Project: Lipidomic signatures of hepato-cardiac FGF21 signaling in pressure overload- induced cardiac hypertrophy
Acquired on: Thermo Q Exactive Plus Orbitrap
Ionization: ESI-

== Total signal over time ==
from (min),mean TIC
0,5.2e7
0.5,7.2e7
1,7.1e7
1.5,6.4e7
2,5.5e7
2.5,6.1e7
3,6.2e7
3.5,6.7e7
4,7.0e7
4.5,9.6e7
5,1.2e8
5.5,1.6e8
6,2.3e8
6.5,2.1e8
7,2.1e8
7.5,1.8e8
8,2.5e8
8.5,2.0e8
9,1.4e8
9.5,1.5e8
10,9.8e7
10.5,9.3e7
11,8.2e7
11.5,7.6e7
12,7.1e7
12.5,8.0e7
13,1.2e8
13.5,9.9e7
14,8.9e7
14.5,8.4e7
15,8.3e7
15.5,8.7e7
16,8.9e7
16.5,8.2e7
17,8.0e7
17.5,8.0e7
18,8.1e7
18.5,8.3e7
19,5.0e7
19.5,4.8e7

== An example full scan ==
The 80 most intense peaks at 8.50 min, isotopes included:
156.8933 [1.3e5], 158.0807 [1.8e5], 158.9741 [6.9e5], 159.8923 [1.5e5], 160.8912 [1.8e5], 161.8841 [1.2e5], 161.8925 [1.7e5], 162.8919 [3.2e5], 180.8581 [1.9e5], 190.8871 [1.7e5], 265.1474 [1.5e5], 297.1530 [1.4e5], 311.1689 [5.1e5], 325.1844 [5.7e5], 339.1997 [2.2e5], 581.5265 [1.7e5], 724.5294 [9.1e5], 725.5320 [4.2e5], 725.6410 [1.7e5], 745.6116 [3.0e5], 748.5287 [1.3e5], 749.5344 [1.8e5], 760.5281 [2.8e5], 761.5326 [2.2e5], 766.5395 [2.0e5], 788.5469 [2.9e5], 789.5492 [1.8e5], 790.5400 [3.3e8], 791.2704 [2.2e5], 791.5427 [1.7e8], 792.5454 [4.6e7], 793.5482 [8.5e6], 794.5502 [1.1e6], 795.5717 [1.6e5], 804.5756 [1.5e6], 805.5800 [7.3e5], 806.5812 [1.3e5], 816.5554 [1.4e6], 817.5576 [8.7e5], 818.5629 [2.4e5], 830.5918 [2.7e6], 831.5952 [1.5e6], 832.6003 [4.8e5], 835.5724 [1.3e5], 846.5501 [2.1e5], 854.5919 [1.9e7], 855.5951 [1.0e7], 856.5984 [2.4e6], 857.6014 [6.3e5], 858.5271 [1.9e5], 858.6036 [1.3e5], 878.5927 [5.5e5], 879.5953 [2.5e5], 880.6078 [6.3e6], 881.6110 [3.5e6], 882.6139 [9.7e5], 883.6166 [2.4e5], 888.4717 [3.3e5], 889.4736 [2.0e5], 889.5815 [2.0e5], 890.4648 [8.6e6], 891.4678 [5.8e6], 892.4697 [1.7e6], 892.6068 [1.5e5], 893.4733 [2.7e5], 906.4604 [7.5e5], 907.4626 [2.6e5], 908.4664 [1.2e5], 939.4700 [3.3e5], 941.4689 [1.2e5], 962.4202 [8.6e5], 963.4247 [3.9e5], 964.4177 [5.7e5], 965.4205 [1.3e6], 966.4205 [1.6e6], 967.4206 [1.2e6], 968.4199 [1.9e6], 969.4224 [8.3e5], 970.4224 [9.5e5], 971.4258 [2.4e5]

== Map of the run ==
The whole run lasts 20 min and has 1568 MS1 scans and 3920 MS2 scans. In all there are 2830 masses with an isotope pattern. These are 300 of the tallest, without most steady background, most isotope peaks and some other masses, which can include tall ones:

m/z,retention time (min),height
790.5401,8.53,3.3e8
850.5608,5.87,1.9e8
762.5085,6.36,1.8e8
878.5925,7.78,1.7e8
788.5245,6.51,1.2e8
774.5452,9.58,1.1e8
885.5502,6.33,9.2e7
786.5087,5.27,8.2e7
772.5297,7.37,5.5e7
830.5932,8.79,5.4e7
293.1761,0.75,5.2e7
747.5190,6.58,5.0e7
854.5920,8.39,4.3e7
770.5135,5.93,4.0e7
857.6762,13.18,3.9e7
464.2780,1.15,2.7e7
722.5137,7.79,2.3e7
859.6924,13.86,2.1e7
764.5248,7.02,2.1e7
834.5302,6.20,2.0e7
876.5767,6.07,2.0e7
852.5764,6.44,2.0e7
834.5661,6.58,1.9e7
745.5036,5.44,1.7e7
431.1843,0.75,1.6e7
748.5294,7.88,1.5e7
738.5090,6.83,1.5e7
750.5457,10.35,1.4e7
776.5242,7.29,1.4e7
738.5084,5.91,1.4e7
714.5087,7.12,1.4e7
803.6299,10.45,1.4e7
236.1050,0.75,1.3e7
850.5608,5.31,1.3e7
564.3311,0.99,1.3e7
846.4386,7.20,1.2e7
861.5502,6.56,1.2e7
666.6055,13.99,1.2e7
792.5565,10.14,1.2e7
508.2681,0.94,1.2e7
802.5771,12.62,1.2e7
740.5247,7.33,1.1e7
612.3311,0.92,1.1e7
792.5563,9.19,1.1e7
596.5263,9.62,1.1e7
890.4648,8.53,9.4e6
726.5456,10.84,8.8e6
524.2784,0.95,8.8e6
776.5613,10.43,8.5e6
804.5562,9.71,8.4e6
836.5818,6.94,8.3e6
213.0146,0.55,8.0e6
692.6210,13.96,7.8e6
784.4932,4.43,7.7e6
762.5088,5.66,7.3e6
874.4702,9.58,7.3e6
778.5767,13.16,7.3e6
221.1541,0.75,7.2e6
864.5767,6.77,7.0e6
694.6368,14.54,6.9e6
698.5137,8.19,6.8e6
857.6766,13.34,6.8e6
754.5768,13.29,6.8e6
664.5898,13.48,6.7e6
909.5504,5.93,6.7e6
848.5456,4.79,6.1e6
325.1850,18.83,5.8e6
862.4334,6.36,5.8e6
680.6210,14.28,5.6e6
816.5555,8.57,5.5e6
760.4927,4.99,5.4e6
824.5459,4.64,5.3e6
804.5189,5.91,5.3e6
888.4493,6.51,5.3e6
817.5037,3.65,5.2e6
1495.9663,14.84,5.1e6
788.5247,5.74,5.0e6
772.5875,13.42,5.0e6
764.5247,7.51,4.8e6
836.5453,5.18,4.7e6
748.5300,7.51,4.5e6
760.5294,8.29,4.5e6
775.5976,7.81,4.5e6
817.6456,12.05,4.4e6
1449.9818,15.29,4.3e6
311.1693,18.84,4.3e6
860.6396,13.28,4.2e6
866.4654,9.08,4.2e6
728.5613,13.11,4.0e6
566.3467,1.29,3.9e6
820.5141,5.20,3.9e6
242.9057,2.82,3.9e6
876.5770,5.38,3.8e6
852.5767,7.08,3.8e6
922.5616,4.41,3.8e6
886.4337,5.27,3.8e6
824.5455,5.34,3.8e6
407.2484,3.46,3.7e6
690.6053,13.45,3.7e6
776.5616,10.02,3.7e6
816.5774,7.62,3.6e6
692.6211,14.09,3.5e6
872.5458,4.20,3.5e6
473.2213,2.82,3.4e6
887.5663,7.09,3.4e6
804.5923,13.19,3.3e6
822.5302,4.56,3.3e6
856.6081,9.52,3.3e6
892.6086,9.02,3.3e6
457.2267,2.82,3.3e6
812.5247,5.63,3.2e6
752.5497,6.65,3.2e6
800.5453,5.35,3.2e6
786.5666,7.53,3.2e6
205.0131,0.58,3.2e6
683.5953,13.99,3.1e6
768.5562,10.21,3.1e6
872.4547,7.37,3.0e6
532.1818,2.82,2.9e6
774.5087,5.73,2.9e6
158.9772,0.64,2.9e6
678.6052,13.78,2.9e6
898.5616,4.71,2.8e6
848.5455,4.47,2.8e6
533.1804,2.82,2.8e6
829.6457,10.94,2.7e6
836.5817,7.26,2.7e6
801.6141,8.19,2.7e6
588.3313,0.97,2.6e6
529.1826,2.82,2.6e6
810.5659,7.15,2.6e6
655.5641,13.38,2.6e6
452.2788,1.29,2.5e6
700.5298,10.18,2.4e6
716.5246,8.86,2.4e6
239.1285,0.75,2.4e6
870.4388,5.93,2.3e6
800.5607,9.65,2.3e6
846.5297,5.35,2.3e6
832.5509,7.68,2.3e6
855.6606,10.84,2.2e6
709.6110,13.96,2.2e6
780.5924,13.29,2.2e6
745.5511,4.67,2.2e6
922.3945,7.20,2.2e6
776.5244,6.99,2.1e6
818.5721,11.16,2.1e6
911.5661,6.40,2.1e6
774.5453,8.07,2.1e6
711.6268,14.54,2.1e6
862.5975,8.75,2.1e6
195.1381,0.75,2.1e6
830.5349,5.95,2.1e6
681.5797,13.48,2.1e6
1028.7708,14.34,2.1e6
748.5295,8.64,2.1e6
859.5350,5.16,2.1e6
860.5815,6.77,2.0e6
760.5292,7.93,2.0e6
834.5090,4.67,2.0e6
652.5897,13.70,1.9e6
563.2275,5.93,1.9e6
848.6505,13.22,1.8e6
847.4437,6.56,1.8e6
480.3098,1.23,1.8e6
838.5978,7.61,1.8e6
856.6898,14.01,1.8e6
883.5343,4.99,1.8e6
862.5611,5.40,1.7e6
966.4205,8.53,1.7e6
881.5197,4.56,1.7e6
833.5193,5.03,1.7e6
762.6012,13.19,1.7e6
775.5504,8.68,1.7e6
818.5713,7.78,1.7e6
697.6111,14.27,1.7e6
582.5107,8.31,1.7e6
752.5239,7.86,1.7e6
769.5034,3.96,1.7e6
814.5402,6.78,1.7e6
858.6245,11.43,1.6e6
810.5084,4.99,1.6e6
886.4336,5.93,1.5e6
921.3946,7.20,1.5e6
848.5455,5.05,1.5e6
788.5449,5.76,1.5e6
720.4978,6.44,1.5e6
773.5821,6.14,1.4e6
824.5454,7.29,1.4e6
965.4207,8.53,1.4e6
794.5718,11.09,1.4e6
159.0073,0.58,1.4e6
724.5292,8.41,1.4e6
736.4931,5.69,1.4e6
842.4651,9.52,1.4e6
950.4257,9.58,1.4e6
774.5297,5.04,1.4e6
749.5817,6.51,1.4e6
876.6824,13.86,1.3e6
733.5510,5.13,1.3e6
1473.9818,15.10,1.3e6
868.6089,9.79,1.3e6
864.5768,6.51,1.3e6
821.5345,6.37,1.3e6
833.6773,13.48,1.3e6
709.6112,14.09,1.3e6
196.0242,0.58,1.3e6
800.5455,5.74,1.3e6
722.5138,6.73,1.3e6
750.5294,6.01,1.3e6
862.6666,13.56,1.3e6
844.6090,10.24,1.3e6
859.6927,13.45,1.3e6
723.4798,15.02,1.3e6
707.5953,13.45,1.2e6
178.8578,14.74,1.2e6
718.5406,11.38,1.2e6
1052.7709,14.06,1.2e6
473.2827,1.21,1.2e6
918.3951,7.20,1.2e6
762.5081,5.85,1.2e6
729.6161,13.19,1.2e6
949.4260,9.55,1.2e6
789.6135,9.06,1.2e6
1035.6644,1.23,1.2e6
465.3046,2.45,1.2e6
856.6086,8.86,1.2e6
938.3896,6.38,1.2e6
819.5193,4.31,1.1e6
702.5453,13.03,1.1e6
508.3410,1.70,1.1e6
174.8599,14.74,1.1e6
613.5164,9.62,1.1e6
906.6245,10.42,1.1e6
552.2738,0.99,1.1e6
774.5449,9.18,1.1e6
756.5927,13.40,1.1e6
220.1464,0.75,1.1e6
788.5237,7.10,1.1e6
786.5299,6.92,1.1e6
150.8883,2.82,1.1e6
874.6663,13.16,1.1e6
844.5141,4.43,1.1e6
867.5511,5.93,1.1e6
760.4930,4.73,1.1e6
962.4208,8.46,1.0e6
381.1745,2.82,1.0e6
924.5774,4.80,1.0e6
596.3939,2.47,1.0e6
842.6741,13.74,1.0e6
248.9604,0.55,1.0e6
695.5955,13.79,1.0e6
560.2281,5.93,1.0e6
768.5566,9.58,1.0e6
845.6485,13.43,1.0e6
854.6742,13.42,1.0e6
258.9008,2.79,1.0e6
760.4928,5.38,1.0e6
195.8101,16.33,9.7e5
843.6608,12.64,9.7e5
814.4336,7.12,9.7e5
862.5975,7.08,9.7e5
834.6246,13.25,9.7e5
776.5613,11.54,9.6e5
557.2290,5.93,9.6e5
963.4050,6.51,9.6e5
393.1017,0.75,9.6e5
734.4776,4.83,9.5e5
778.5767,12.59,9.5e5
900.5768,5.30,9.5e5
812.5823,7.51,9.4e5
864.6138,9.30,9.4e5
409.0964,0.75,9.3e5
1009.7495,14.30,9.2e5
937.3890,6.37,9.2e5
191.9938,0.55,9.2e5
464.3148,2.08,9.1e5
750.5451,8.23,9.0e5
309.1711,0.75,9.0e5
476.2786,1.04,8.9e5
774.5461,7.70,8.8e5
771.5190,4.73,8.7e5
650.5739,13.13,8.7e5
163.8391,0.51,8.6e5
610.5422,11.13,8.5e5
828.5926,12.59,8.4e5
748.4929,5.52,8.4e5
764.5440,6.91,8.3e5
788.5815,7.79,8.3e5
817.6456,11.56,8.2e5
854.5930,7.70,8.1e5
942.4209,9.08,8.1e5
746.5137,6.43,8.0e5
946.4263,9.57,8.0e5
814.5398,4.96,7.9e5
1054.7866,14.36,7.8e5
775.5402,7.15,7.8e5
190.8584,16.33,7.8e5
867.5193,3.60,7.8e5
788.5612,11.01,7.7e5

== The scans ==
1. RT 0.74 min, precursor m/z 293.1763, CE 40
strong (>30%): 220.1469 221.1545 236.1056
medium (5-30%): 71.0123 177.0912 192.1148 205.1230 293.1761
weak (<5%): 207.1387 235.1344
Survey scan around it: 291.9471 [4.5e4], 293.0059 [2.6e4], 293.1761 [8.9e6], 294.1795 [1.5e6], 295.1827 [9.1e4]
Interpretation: Tentatively CC(C)(C)C1=CC(O)(CCC(=O)O)C=C(C(C)(C)C)C1=O or a related isomer (C17H26O4, [M-H]-). Estimated probability 0.51. Likely class: Prenol lipids.
Peak formulas, by exact mass: 177.0912 C11H13O2- | 205.1230 C13H17O2- loss of C4H8O2 | 220.1469 C14H20O2-• | 221.1545 C14H21O2- loss of C3H4O2 | 236.1056 C13H16O4-• | 293.1761 C17H25O4- precursor
Ranked candidates for C17H26O4 [M-H]-: CC(C)(C)C1=CC(O)(CCC(=O)O)C=C(C(C)(C)C)C1=O: 0.34 | 2-(3,5-ditert-butyl-4-hydroxyphenoxy)propanoic acid, CC(Oc1cc(C(C)(C)C)c(O)c(C(C)(C)C)c1)C(=O)O: 0.10 | none of these: 0.56

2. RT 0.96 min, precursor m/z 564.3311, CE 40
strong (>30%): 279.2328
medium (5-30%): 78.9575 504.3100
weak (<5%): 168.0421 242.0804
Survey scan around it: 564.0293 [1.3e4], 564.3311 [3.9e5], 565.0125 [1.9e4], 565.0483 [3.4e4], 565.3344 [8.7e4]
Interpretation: lysophosphatidylcholine; LPC 18:2; C26H50NO7P; [M+HCOO]-. The chain is known only by its carbons and double bonds.
Peak formulas, by exact mass: 279.2328 C18H31O2- | 504.3100 C25H47NO7P- loss of C2H4O2

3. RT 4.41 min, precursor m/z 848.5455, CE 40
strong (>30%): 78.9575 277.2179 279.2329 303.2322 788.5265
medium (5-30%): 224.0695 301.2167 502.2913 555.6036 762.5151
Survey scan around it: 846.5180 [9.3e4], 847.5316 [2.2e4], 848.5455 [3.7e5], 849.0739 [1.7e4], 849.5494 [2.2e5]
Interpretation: Lipid: PC 38:7 (C46H78NO8P, [M+HCOO]-).
Peak formulas, by exact mass: 224.0695 C7H15NO5P- | 277.2179 C18H29O2- | 279.2329 C18H31O2- | 301.2167 C20H29O2- | 303.2322 C20H31O2-

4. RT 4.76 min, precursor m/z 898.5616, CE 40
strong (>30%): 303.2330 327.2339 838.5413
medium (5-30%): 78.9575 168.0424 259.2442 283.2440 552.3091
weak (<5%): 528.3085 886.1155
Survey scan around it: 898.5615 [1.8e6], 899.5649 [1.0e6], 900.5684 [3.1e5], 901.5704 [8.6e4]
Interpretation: The fragments point to phosphatidylcholine: PC 20:4_22:6, C50H80NO8P, [M+HCOO]-. Chain lengths come from the fragments; sn-positions and double-bond positions are open.
Peak formulas, by exact mass: 168.0424 C4H11NO4P- | 303.2330 C20H31O2- | 528.3085 C27H47NO7P- | 552.3091 C29H47NO7P-

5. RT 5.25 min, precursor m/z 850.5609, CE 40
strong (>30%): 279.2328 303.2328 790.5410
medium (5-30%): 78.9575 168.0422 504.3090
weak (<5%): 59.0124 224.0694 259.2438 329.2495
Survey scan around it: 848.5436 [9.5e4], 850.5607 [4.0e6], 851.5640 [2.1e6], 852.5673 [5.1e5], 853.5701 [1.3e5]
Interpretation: Level 3: PC 18:2_20:4 | C46H80NO8P | [M+HCOO]-. Chain lengths come from the fragments; sn-positions and double-bond positions are open.
Peak formulas, by exact mass: 168.0422 C4H11NO4P- | 259.2438 C19H31- | 279.2328 C18H31O2- | 303.2328 C20H31O2- | 504.3090 C25H47NO7P- | 790.5410 C45H77NO8P- loss of C2H4O2

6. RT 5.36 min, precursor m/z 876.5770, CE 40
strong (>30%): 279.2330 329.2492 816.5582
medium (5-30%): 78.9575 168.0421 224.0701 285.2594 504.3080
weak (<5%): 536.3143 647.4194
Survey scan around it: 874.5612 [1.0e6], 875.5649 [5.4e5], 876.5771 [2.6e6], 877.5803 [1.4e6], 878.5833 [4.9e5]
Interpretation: The fragments point to phosphatidylcholine: PC 18:2_22:5, C48H82NO8P, [M+HCOO]-. Double-bond positions are not determined.
Peak formulas, by exact mass: 168.0421 C4H11NO4P- | 224.0701 C7H15NO5P- | 279.2330 C18H31O2- | 285.2594 C21H33- | 329.2492 C22H33O2- | 504.3080 C25H47NO7P-

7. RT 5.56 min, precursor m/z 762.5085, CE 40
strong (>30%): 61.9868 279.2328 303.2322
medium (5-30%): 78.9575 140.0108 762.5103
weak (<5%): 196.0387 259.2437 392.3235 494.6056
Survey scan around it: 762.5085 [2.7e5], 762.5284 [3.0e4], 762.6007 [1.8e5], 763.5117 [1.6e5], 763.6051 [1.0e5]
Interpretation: PE 18:2_20:4, C43H74NO8P, [M-H]-; phosphatidylethanolamine by its class-specific fragments. Double-bond positions are not determined.
Peak formulas, by exact mass: 140.0108 C2H7NO4P- | 196.0387 C5H11NO5P- | 259.2437 C19H31- | 279.2328 C18H31O2- | 303.2322 C20H31O2- | 762.5103 C43H73NO8P- precursor

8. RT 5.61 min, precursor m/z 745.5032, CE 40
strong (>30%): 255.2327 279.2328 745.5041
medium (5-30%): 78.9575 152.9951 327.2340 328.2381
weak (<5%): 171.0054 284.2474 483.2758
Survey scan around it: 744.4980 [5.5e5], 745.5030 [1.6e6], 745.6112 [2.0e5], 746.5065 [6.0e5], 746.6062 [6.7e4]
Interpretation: The fragments point to phosphatidylglycerol (or its isomer BMP): PG 16:0_18:2, C40H75O10P, [M-H]-.
Peak formulas, by exact mass: 152.9951 C3H6O5P- | 255.2327 C16H31O2- | 279.2328 C18H31O2- | 745.5041 C40H74O10P- precursor

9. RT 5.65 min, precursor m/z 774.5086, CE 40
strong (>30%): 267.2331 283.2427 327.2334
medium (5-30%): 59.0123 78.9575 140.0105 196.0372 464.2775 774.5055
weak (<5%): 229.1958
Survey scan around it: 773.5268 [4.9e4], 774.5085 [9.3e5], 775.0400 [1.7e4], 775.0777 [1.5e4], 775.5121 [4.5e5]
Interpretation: The fragments point to phosphatidylethanolamine: PE 17:1_22:6, C44H74NO8P, [M-H]-. Double-bond positions are not determined.
Peak formulas, by exact mass: 140.0105 C6H4O4-• | 196.0372 C5H11NO5P- | 229.1958 C17H25- | 267.2331 C17H31O2- | 283.2427 C21H31- | 327.2334 C22H31O2- | 464.2775 C22H43NO7P- | 774.5055 C44H73NO8P- precursor

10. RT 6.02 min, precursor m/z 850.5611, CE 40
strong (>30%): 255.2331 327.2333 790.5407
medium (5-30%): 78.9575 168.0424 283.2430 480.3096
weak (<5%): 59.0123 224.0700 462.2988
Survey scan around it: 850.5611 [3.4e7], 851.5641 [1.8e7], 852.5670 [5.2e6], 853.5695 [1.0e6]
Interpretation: The fragments point to phosphatidylcholine: PC 16:0_22:6, C46H80NO8P, [M+HCOO]-.
Peak formulas, by exact mass: 168.0424 C4H11NO4P- | 224.0700 C7H15NO5P- | 255.2331 C16H31O2- | 283.2430 C21H31- | 327.2333 C22H31O2- | 480.3096 C23H47NO7P- | 790.5407 C45H77NO8P- loss of C2H4O2

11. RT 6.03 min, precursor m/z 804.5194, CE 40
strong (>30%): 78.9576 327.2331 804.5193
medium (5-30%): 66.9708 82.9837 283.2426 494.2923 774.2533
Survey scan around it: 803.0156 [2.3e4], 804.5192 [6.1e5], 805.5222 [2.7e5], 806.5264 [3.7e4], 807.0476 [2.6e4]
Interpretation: Tentatively CCC=CCC=CCC=CCC=CCC=CCC=CCCC(=O)OC(COC(=O)CCCCCCCCCCCCCCC)COP(=O)(O)OCC(N)C(C)=O or a related isomer (C45H76NO9P, [M-H]-). Estimated probability 0.51.
Peak formulas, by exact mass: 283.2426 C21H31- | 327.2331 C22H31O2- | 494.2923 C30H40NO5- | 804.5193 C45H75NO9P- precursor
Ranked candidates for C45H76NO9P [M-H]-: CCC=CCC=CCC=CCC=CCC=CCC=CCCC(=O)OC(COC(=O)CCCCCCCCCCCCCCC)COP(=O)(O)OCC(N)C(C)=O: 0.14 | CCC=CCC=CCC=CCC=CCC=CCC=CCCC(=O)OCC(COP(=O)(O)OCCNC(=O)CCCCCCCCCCCCCCC)OC(C)=O: 0.10 | none of these: 0.76

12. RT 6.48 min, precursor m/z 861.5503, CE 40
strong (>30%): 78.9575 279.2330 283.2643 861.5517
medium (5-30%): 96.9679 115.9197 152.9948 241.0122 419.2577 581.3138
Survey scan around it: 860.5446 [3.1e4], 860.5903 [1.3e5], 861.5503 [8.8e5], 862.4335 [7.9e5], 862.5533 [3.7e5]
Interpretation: PI 18:0_18:2, C45H83O13P, [M-H]-; phosphatidylinositol by its class-specific fragments. Chain lengths come from the fragments; sn-positions and double-bond positions are open.
Peak formulas, by exact mass: 152.9948 C3H6O5P- | 241.0122 C6H10O8P- | 279.2330 C18H31O2- | 283.2643 C18H35O2- | 861.5517 C45H82O13P- precursor

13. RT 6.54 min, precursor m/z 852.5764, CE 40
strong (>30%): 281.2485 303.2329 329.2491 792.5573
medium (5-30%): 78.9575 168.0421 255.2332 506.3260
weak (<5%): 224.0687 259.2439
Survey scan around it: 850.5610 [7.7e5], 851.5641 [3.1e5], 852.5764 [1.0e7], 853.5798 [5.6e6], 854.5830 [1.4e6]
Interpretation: phosphatidylcholine; PC 38:5; C46H82NO8P; [M+HCOO]-. Only the total of carbons and double bonds is known.
Peak formulas, by exact mass: 168.0421 C4H11NO4P- | 255.2332 C16H31O2- | 281.2485 C18H33O2- | 303.2329 C20H31O2- | 329.2491 C22H33O2- | 506.3260 C25H49NO7P-

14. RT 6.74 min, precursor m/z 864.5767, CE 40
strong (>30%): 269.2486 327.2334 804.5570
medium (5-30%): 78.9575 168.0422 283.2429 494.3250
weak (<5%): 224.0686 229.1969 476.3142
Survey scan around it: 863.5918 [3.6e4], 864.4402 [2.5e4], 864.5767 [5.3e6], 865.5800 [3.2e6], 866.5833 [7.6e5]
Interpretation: Level 3: PC 17:0_22:6 | C47H82NO8P | [M+HCOO]-.
Peak formulas, by exact mass: 168.0422 C4H11NO4P- | 224.0686 C7H15NO5P- | 269.2486 C17H33O2- | 283.2429 C21H31- | 327.2334 C22H31O2- | 494.3250 C24H49NO7P-

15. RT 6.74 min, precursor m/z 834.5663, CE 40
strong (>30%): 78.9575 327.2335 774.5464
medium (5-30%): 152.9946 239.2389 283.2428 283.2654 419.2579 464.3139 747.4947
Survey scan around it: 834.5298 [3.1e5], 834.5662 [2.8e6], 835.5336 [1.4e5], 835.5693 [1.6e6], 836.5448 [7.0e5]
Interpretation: Likely the lipid PC O-38:7 (C46H80NO7P, [M+HCOO]-).

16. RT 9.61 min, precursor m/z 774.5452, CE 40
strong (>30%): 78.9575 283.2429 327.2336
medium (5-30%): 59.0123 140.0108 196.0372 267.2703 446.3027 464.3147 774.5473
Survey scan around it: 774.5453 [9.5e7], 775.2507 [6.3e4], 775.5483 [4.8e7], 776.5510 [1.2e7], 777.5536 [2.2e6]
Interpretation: Tentatively the lipid PE O-40:7 (C45H78NO7P, [M-H]-). Estimated probability 0.58.
Peak formulas, by exact mass: 140.0108 C2H7NO4P- | 196.0372 C5H11NO5P- | 283.2429 C21H31- | 327.2336 C22H31O2- | 446.3027 C23H45NO5P- | 464.3147 C23H47NO6P- | 774.5473 C45H77NO7P- precursor

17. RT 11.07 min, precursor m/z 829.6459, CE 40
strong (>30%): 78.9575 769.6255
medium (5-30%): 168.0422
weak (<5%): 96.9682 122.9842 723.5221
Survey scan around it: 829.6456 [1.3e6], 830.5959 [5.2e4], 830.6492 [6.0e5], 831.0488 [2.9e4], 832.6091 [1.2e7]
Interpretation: Lipid: SM 40:2;O2 (C45H89N2O6P, [M+HCOO]-).
Peak formulas, by exact mass: 168.0422 C4H11NO4P-

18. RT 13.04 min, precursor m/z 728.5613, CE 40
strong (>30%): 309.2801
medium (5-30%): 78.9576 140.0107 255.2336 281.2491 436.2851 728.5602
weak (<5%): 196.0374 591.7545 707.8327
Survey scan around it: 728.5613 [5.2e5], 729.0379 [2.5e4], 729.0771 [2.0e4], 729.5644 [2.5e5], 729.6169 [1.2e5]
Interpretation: Lipid PE O-36:2 (C41H80NO7P, [M-H]-); chains and positions are not fixed. Estimated probability 0.94.
Peak formulas, by exact mass: 255.2336 C16H31O2- | 281.2491 C18H33O2- | 309.2801 C20H37O2- | 728.5602 C41H79NO7P- precursor

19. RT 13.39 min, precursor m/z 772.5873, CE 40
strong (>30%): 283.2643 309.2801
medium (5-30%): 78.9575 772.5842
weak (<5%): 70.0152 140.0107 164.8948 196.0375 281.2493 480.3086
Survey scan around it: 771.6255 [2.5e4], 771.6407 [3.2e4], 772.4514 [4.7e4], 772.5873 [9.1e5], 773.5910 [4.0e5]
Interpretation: The fragments point to phosphatidylethanolamine: PE 18:0_20:1, C43H84NO8P, [M-H]-. Double-bond positions are not determined.
Peak formulas, by exact mass: 283.2643 C18H35O2- | 309.2801 C20H37O2- | 772.5842 C43H83NO8P- precursor

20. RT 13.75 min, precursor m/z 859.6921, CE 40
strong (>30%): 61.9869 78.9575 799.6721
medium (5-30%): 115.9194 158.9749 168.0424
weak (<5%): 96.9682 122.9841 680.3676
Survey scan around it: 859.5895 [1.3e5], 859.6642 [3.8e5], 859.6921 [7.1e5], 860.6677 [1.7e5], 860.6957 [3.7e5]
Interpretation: SM 42:1;O2, C47H95N2O6P, [M+HCOO]-; sphingomyelin by its class-specific fragments.
Peak formulas, by exact mass: 168.0424 C4H11NO4P-

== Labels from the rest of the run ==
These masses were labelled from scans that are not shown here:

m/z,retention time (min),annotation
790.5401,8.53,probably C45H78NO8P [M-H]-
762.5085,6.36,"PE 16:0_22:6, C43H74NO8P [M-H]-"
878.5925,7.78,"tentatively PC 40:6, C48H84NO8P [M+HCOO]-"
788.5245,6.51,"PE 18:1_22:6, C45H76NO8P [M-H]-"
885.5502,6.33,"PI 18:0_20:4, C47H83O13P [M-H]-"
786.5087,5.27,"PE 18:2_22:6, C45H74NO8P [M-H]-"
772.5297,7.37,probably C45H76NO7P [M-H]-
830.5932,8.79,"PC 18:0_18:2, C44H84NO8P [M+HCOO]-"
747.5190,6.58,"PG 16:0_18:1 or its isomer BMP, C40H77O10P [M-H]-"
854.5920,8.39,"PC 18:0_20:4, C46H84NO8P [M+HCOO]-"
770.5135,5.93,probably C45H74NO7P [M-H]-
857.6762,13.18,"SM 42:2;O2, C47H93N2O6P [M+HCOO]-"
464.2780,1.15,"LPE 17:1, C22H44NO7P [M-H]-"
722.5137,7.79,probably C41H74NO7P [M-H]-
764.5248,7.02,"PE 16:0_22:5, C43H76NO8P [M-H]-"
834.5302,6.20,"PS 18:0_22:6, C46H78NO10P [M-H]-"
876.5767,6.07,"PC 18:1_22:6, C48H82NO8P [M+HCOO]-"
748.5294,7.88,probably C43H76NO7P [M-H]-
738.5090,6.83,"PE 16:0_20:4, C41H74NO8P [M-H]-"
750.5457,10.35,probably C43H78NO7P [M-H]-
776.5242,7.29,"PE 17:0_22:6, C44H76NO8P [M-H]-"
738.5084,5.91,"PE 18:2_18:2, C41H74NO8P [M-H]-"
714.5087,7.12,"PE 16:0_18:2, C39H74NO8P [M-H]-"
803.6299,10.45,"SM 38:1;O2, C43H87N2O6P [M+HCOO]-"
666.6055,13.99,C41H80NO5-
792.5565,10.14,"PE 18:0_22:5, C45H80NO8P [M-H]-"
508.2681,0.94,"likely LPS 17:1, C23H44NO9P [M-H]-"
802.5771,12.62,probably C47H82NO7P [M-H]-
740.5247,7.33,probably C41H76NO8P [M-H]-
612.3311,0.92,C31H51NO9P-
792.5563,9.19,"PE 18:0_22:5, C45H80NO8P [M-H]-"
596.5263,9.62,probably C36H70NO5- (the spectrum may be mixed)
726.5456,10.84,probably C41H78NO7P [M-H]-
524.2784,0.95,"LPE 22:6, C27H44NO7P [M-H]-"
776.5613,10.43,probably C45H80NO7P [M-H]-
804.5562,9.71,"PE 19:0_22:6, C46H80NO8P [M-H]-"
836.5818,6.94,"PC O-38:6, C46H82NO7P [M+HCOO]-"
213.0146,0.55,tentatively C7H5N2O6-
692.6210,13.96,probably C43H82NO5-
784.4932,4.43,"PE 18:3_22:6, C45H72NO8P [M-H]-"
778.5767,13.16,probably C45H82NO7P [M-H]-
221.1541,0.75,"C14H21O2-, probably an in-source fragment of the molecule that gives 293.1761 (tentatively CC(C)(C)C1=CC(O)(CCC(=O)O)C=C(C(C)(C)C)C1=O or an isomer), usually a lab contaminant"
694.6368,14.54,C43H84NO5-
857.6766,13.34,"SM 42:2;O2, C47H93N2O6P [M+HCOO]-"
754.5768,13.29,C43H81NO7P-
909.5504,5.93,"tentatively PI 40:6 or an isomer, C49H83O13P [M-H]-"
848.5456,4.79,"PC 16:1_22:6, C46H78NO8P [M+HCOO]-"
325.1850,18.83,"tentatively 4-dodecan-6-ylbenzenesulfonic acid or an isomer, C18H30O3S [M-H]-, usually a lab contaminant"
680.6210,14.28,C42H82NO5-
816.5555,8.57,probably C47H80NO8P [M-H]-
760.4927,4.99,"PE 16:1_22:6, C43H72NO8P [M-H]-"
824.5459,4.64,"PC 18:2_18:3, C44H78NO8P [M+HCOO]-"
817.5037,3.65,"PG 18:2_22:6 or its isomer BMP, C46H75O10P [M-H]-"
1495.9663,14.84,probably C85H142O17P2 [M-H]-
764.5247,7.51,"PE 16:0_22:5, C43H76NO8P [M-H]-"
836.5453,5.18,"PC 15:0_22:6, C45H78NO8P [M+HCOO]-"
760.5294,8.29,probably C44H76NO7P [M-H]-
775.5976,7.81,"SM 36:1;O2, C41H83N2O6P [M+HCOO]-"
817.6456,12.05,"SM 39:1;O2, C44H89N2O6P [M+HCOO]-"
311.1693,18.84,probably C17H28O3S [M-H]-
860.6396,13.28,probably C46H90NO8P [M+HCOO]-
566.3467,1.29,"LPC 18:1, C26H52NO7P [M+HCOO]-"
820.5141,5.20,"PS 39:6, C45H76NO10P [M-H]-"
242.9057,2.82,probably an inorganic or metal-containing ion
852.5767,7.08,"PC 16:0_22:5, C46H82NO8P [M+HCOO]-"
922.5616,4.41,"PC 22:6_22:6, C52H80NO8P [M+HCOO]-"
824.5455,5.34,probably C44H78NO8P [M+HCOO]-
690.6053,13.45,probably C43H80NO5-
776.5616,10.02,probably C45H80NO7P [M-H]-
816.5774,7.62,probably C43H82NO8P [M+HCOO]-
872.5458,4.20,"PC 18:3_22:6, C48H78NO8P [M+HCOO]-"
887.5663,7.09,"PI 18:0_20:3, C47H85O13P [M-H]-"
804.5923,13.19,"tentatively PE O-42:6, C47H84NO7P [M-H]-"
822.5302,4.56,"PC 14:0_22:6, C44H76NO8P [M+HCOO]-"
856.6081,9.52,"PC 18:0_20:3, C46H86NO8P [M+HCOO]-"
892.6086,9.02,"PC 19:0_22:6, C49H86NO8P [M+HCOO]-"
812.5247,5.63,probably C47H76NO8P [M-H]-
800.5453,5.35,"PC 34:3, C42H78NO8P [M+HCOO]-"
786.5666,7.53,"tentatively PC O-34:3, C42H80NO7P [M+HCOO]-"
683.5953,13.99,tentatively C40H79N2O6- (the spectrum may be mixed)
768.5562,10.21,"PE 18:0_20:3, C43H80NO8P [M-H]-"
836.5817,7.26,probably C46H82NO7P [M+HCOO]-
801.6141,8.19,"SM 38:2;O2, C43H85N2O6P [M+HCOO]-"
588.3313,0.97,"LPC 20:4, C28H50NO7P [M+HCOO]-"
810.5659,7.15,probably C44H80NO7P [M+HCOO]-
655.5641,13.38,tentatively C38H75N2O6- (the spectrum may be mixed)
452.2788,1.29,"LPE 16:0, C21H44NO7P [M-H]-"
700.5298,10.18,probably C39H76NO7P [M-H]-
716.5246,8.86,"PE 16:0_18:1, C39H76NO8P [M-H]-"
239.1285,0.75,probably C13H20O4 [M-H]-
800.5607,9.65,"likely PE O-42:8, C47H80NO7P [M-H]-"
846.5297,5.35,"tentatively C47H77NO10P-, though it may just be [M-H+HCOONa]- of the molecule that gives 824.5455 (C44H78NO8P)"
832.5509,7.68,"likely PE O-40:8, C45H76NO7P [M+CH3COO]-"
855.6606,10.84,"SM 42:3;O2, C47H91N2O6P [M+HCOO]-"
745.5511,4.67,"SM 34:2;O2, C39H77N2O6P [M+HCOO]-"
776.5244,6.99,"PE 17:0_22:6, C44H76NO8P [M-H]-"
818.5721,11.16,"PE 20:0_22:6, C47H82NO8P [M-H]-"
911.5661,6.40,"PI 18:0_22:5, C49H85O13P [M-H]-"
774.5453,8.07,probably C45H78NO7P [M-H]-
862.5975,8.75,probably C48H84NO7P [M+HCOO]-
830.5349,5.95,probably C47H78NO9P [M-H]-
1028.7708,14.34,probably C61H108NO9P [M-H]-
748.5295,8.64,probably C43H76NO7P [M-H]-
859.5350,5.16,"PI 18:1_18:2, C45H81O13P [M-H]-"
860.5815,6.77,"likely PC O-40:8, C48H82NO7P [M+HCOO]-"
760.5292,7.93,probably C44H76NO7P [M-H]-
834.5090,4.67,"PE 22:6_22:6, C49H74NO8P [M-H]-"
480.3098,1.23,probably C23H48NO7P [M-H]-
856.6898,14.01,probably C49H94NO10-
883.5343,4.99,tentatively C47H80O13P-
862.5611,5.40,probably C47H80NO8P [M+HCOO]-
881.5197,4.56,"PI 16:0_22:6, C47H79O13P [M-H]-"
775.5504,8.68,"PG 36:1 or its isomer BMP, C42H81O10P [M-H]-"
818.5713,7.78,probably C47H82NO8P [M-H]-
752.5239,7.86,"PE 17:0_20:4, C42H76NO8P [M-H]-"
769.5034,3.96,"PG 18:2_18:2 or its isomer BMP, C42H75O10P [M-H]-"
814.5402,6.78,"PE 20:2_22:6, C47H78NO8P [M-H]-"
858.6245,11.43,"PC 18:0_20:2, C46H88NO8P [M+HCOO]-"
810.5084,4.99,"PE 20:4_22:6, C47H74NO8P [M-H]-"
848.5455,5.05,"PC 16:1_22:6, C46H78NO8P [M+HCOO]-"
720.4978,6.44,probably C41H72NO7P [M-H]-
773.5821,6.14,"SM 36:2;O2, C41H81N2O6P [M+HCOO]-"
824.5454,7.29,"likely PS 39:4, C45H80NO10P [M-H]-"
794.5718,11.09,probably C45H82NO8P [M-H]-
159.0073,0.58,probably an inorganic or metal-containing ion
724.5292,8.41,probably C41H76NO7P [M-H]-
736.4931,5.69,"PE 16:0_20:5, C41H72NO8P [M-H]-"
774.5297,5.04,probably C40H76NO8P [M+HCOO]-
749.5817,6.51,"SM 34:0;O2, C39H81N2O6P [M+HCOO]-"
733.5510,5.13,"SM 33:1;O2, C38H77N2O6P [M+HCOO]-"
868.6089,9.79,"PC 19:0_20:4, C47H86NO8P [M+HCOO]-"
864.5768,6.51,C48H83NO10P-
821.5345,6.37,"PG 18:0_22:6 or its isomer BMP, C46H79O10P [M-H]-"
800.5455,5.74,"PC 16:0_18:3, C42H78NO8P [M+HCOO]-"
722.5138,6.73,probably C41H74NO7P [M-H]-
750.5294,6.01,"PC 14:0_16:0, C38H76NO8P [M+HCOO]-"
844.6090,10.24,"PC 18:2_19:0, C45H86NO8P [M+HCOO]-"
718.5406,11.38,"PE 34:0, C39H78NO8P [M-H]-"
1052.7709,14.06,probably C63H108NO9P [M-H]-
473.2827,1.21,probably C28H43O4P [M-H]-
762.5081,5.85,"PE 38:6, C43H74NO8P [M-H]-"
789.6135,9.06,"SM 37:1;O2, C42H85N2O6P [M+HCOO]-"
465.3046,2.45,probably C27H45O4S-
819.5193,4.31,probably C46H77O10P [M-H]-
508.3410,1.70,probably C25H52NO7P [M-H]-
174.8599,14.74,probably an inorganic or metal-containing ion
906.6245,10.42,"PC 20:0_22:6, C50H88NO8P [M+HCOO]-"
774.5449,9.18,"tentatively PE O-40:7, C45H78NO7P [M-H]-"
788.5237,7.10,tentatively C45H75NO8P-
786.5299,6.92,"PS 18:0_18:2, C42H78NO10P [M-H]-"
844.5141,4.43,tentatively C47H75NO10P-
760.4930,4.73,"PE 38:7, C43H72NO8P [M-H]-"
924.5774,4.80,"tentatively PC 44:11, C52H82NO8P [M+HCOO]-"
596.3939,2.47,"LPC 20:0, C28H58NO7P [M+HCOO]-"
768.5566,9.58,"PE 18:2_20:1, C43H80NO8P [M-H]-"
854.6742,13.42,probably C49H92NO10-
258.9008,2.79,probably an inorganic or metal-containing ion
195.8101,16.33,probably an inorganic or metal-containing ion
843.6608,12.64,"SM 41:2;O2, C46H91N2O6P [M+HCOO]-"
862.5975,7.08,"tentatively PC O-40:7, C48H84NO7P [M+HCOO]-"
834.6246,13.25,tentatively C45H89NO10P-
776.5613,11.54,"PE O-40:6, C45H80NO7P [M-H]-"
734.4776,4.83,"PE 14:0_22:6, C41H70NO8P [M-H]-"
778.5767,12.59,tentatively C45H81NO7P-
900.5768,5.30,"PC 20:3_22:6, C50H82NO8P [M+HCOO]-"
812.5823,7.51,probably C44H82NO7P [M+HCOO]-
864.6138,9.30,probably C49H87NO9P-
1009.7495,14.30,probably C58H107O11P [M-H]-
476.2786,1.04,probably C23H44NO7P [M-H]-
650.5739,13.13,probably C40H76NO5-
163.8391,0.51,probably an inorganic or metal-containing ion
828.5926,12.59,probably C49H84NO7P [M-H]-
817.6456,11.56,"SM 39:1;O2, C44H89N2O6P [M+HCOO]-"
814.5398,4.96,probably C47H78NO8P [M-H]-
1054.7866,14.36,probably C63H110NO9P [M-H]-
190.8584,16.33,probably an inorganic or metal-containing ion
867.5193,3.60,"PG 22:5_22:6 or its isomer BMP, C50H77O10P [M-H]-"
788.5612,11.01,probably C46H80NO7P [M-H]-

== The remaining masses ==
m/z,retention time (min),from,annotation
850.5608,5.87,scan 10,"PC 16:0_22:6, C46H80NO8P [M+HCOO]-"
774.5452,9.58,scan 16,"tentatively PE O-40:7, C45H78NO7P [M-H]-"
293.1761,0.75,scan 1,"tentatively CC(C)(C)C1=CC(O)(CCC(=O)O)C=C(C(C)(C)C)C1=O or an isomer, C17H26O4 [M-H]-, usually a lab contaminant"
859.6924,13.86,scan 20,"SM 42:1;O2, C47H95N2O6P [M+HCOO]-"
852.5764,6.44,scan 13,"PC 38:5, C46H82NO8P [M+HCOO]-"
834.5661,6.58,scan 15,"likely PC O-38:7, C46H80NO7P [M+HCOO]-"
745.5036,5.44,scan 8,"PG 16:0_18:2 or its isomer BMP, C40H75O10P [M-H]-"
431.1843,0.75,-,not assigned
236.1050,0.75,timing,"probably an in-source fragment of the molecule that gives 293.1761 (tentatively CC(C)(C)C1=CC(O)(CCC(=O)O)C=C(C(C)(C)C)C1=O or an isomer), usually a lab contaminant"
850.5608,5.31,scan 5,"PC 18:2_20:4, C46H80NO8P [M+HCOO]-"
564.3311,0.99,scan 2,"LPC 18:2, C26H50NO7P [M+HCOO]-"
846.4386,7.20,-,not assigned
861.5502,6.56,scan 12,"PI 18:0_18:2, C45H83O13P [M-H]-"
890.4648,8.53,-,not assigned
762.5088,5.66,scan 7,"PE 18:2_20:4, C43H74NO8P [M-H]-"
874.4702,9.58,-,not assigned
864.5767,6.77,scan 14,"PC 17:0_22:6, C47H82NO8P [M+HCOO]-"
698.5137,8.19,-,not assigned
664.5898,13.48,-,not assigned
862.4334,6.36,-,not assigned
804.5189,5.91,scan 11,"tentatively CCC=CCC=CCC=CCC=CCC=CCC=CCCC(=O)OC(COC(=O)CCCCCCCCCCCCCCC)COP(=O)(O)OCC(N)C(C)=O or an isomer, C45H76NO9P [M-H]-"
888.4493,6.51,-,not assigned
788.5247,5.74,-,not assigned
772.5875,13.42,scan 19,"PE 18:0_20:1, C43H84NO8P [M-H]-"
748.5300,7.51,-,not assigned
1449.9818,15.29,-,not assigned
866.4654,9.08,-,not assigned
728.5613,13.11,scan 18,"PE O-36:2, C41H80NO7P [M-H]-"
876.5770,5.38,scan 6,"PC 18:2_22:5, C48H82NO8P [M+HCOO]-"
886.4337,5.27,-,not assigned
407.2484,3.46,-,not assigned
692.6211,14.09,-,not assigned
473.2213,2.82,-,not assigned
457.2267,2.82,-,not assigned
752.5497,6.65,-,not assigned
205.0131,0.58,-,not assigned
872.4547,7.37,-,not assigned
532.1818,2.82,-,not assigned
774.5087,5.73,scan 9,"PE 17:1_22:6, C44H74NO8P [M-H]-"
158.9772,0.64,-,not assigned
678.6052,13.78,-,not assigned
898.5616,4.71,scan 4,"PC 20:4_22:6, C50H80NO8P [M+HCOO]-"
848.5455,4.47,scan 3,"PC 38:7, C46H78NO8P [M+HCOO]-"
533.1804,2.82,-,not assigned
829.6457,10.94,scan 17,"SM 40:2;O2, C45H89N2O6P [M+HCOO]-"
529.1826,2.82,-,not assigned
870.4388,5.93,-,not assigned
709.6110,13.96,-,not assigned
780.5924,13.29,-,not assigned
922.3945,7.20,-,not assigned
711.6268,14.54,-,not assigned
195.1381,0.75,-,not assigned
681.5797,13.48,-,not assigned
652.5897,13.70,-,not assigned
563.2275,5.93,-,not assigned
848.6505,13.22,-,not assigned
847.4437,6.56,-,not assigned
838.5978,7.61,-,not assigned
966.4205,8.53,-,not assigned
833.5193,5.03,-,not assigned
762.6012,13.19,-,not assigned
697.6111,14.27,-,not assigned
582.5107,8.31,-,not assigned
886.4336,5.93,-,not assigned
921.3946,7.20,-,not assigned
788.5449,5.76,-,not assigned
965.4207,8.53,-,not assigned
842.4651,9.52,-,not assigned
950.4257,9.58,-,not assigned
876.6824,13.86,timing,probably [M+NO3]- of the molecule that gives 859.6924 (SM 42:1;O2)
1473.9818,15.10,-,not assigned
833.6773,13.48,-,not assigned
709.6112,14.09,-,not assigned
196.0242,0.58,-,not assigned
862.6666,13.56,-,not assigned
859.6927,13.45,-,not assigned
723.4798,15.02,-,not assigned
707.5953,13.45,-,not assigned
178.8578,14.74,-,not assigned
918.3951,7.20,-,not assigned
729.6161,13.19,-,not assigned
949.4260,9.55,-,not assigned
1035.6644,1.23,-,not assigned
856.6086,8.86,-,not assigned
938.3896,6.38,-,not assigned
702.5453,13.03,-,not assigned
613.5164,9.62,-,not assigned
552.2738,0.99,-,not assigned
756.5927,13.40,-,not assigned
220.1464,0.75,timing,"probably an in-source fragment of the molecule that gives 293.1761 (tentatively CC(C)(C)C1=CC(O)(CCC(=O)O)C=C(C(C)(C)C)C1=O or an isomer), usually a lab contaminant"
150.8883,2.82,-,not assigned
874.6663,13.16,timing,probably [M+NO3]- of the molecule that gives 857.6762 (SM 42:2;O2)
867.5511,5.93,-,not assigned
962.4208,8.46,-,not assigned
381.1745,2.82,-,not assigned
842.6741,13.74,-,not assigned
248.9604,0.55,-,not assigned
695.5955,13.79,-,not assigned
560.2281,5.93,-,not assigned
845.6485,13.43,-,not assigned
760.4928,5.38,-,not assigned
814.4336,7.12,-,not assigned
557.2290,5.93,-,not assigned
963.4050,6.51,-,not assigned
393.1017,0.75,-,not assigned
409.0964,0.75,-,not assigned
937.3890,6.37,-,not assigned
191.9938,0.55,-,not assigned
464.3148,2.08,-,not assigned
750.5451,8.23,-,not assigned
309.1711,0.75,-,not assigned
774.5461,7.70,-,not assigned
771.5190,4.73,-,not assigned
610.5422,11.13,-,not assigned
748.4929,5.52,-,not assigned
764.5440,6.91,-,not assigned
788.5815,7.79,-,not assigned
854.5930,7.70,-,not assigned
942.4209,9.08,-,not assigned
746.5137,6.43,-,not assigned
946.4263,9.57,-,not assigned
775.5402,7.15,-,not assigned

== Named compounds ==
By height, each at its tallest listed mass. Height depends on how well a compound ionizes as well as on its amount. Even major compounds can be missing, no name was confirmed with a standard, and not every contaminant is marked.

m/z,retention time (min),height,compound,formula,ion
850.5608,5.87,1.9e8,PC 16:0_22:6,C46H80NO8P,[M+HCOO]-
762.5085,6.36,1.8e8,PE 16:0_22:6,C43H74NO8P,[M-H]-
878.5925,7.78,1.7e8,tentatively PC 40:6,C48H84NO8P,[M+HCOO]-
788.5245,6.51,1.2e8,PE 18:1_22:6,C45H76NO8P,[M-H]-
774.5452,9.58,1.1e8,tentatively PE O-40:7,C45H78NO7P,[M-H]-
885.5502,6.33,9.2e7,PI 18:0_20:4,C47H83O13P,[M-H]-
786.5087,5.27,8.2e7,PE 18:2_22:6,C45H74NO8P,[M-H]-
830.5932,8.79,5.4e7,PC 18:0_18:2,C44H84NO8P,[M+HCOO]-
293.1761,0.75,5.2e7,"tentatively CC(C)(C)C1=CC(O)(CCC(=O)O)C=C(C(C)(C)C)C1=O or an isomer, usually a lab contaminant",C17H26O4,[M-H]-
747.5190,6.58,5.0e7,PG 16:0_18:1 or its isomer BMP,C40H77O10P,[M-H]-
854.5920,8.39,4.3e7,PC 18:0_20:4,C46H84NO8P,[M+HCOO]-
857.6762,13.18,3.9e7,SM 42:2;O2,C47H93N2O6P,[M+HCOO]-
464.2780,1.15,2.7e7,LPE 17:1,C22H44NO7P,[M-H]-
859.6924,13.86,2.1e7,SM 42:1;O2,C47H95N2O6P,[M+HCOO]-
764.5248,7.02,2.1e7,PE 16:0_22:5,C43H76NO8P,[M-H]-
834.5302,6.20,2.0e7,PS 18:0_22:6,C46H78NO10P,[M-H]-
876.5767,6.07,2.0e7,PC 18:1_22:6,C48H82NO8P,[M+HCOO]-
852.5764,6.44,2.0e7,PC 38:5,C46H82NO8P,[M+HCOO]-
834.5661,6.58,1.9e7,likely PC O-38:7,C46H80NO7P,[M+HCOO]-
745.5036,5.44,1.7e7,PG 16:0_18:2 or its isomer BMP,C40H75O10P,[M-H]-
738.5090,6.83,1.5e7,PE 16:0_20:4,C41H74NO8P,[M-H]-
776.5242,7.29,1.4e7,PE 17:0_22:6,C44H76NO8P,[M-H]-
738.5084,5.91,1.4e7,PE 18:2_18:2,C41H74NO8P,[M-H]-
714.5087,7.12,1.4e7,PE 16:0_18:2,C39H74NO8P,[M-H]-
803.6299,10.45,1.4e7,SM 38:1;O2,C43H87N2O6P,[M+HCOO]-
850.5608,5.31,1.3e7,PC 18:2_20:4,C46H80NO8P,[M+HCOO]-
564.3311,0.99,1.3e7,LPC 18:2,C26H50NO7P,[M+HCOO]-
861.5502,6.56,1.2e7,PI 18:0_18:2,C45H83O13P,[M-H]-
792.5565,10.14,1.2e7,PE 18:0_22:5,C45H80NO8P,[M-H]-
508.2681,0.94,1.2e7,likely LPS 17:1,C23H44NO9P,[M-H]-
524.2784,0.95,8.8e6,LPE 22:6,C27H44NO7P,[M-H]-
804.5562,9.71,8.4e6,PE 19:0_22:6,C46H80NO8P,[M-H]-
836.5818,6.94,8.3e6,PC O-38:6,C46H82NO7P,[M+HCOO]-
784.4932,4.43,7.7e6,PE 18:3_22:6,C45H72NO8P,[M-H]-
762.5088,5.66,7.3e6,PE 18:2_20:4,C43H74NO8P,[M-H]-
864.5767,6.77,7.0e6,PC 17:0_22:6,C47H82NO8P,[M+HCOO]-
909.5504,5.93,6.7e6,tentatively PI 40:6 or an isomer,C49H83O13P,[M-H]-
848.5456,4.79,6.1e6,PC 16:1_22:6,C46H78NO8P,[M+HCOO]-
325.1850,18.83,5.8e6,"tentatively 4-dodecan-6-ylbenzenesulfonic acid or an isomer, usually a lab contaminant",C18H30O3S,[M-H]-
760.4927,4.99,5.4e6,PE 16:1_22:6,C43H72NO8P,[M-H]-
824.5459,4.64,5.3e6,PC 18:2_18:3,C44H78NO8P,[M+HCOO]-
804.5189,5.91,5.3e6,tentatively CCC=CCC=CCC=CCC=CCC=CCC=CCCC(=O)OC(COC(=O)CCCCCCCCCCCCCCC)COP(=O)(O)OCC(N)C(C)=O or an isomer,C45H76NO9P,[M-H]-
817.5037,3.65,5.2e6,PG 18:2_22:6 or its isomer BMP,C46H75O10P,[M-H]-
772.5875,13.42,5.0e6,PE 18:0_20:1,C43H84NO8P,[M-H]-
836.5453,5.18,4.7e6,PC 15:0_22:6,C45H78NO8P,[M+HCOO]-
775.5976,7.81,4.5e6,SM 36:1;O2,C41H83N2O6P,[M+HCOO]-
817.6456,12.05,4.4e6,SM 39:1;O2,C44H89N2O6P,[M+HCOO]-
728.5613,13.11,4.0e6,PE O-36:2,C41H80NO7P,[M-H]-
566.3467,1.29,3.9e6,LPC 18:1,C26H52NO7P,[M+HCOO]-
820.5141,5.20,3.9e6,PS 39:6,C45H76NO10P,[M-H]-
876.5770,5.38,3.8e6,PC 18:2_22:5,C48H82NO8P,[M+HCOO]-
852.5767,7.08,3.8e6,PC 16:0_22:5,C46H82NO8P,[M+HCOO]-
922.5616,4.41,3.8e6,PC 22:6_22:6,C52H80NO8P,[M+HCOO]-
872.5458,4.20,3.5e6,PC 18:3_22:6,C48H78NO8P,[M+HCOO]-
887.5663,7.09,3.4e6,PI 18:0_20:3,C47H85O13P,[M-H]-
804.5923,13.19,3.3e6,tentatively PE O-42:6,C47H84NO7P,[M-H]-
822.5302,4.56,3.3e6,PC 14:0_22:6,C44H76NO8P,[M+HCOO]-
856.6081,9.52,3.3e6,PC 18:0_20:3,C46H86NO8P,[M+HCOO]-
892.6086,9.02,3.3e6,PC 19:0_22:6,C49H86NO8P,[M+HCOO]-
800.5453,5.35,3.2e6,PC 34:3,C42H78NO8P,[M+HCOO]-
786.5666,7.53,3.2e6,tentatively PC O-34:3,C42H80NO7P,[M+HCOO]-
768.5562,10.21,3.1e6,PE 18:0_20:3,C43H80NO8P,[M-H]-
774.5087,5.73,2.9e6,PE 17:1_22:6,C44H74NO8P,[M-H]-
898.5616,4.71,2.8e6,PC 20:4_22:6,C50H80NO8P,[M+HCOO]-
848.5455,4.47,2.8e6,PC 38:7,C46H78NO8P,[M+HCOO]-
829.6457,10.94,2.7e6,SM 40:2;O2,C45H89N2O6P,[M+HCOO]-
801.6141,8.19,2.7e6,SM 38:2;O2,C43H85N2O6P,[M+HCOO]-
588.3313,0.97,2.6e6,LPC 20:4,C28H50NO7P,[M+HCOO]-
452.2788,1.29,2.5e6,LPE 16:0,C21H44NO7P,[M-H]-
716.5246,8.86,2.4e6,PE 16:0_18:1,C39H76NO8P,[M-H]-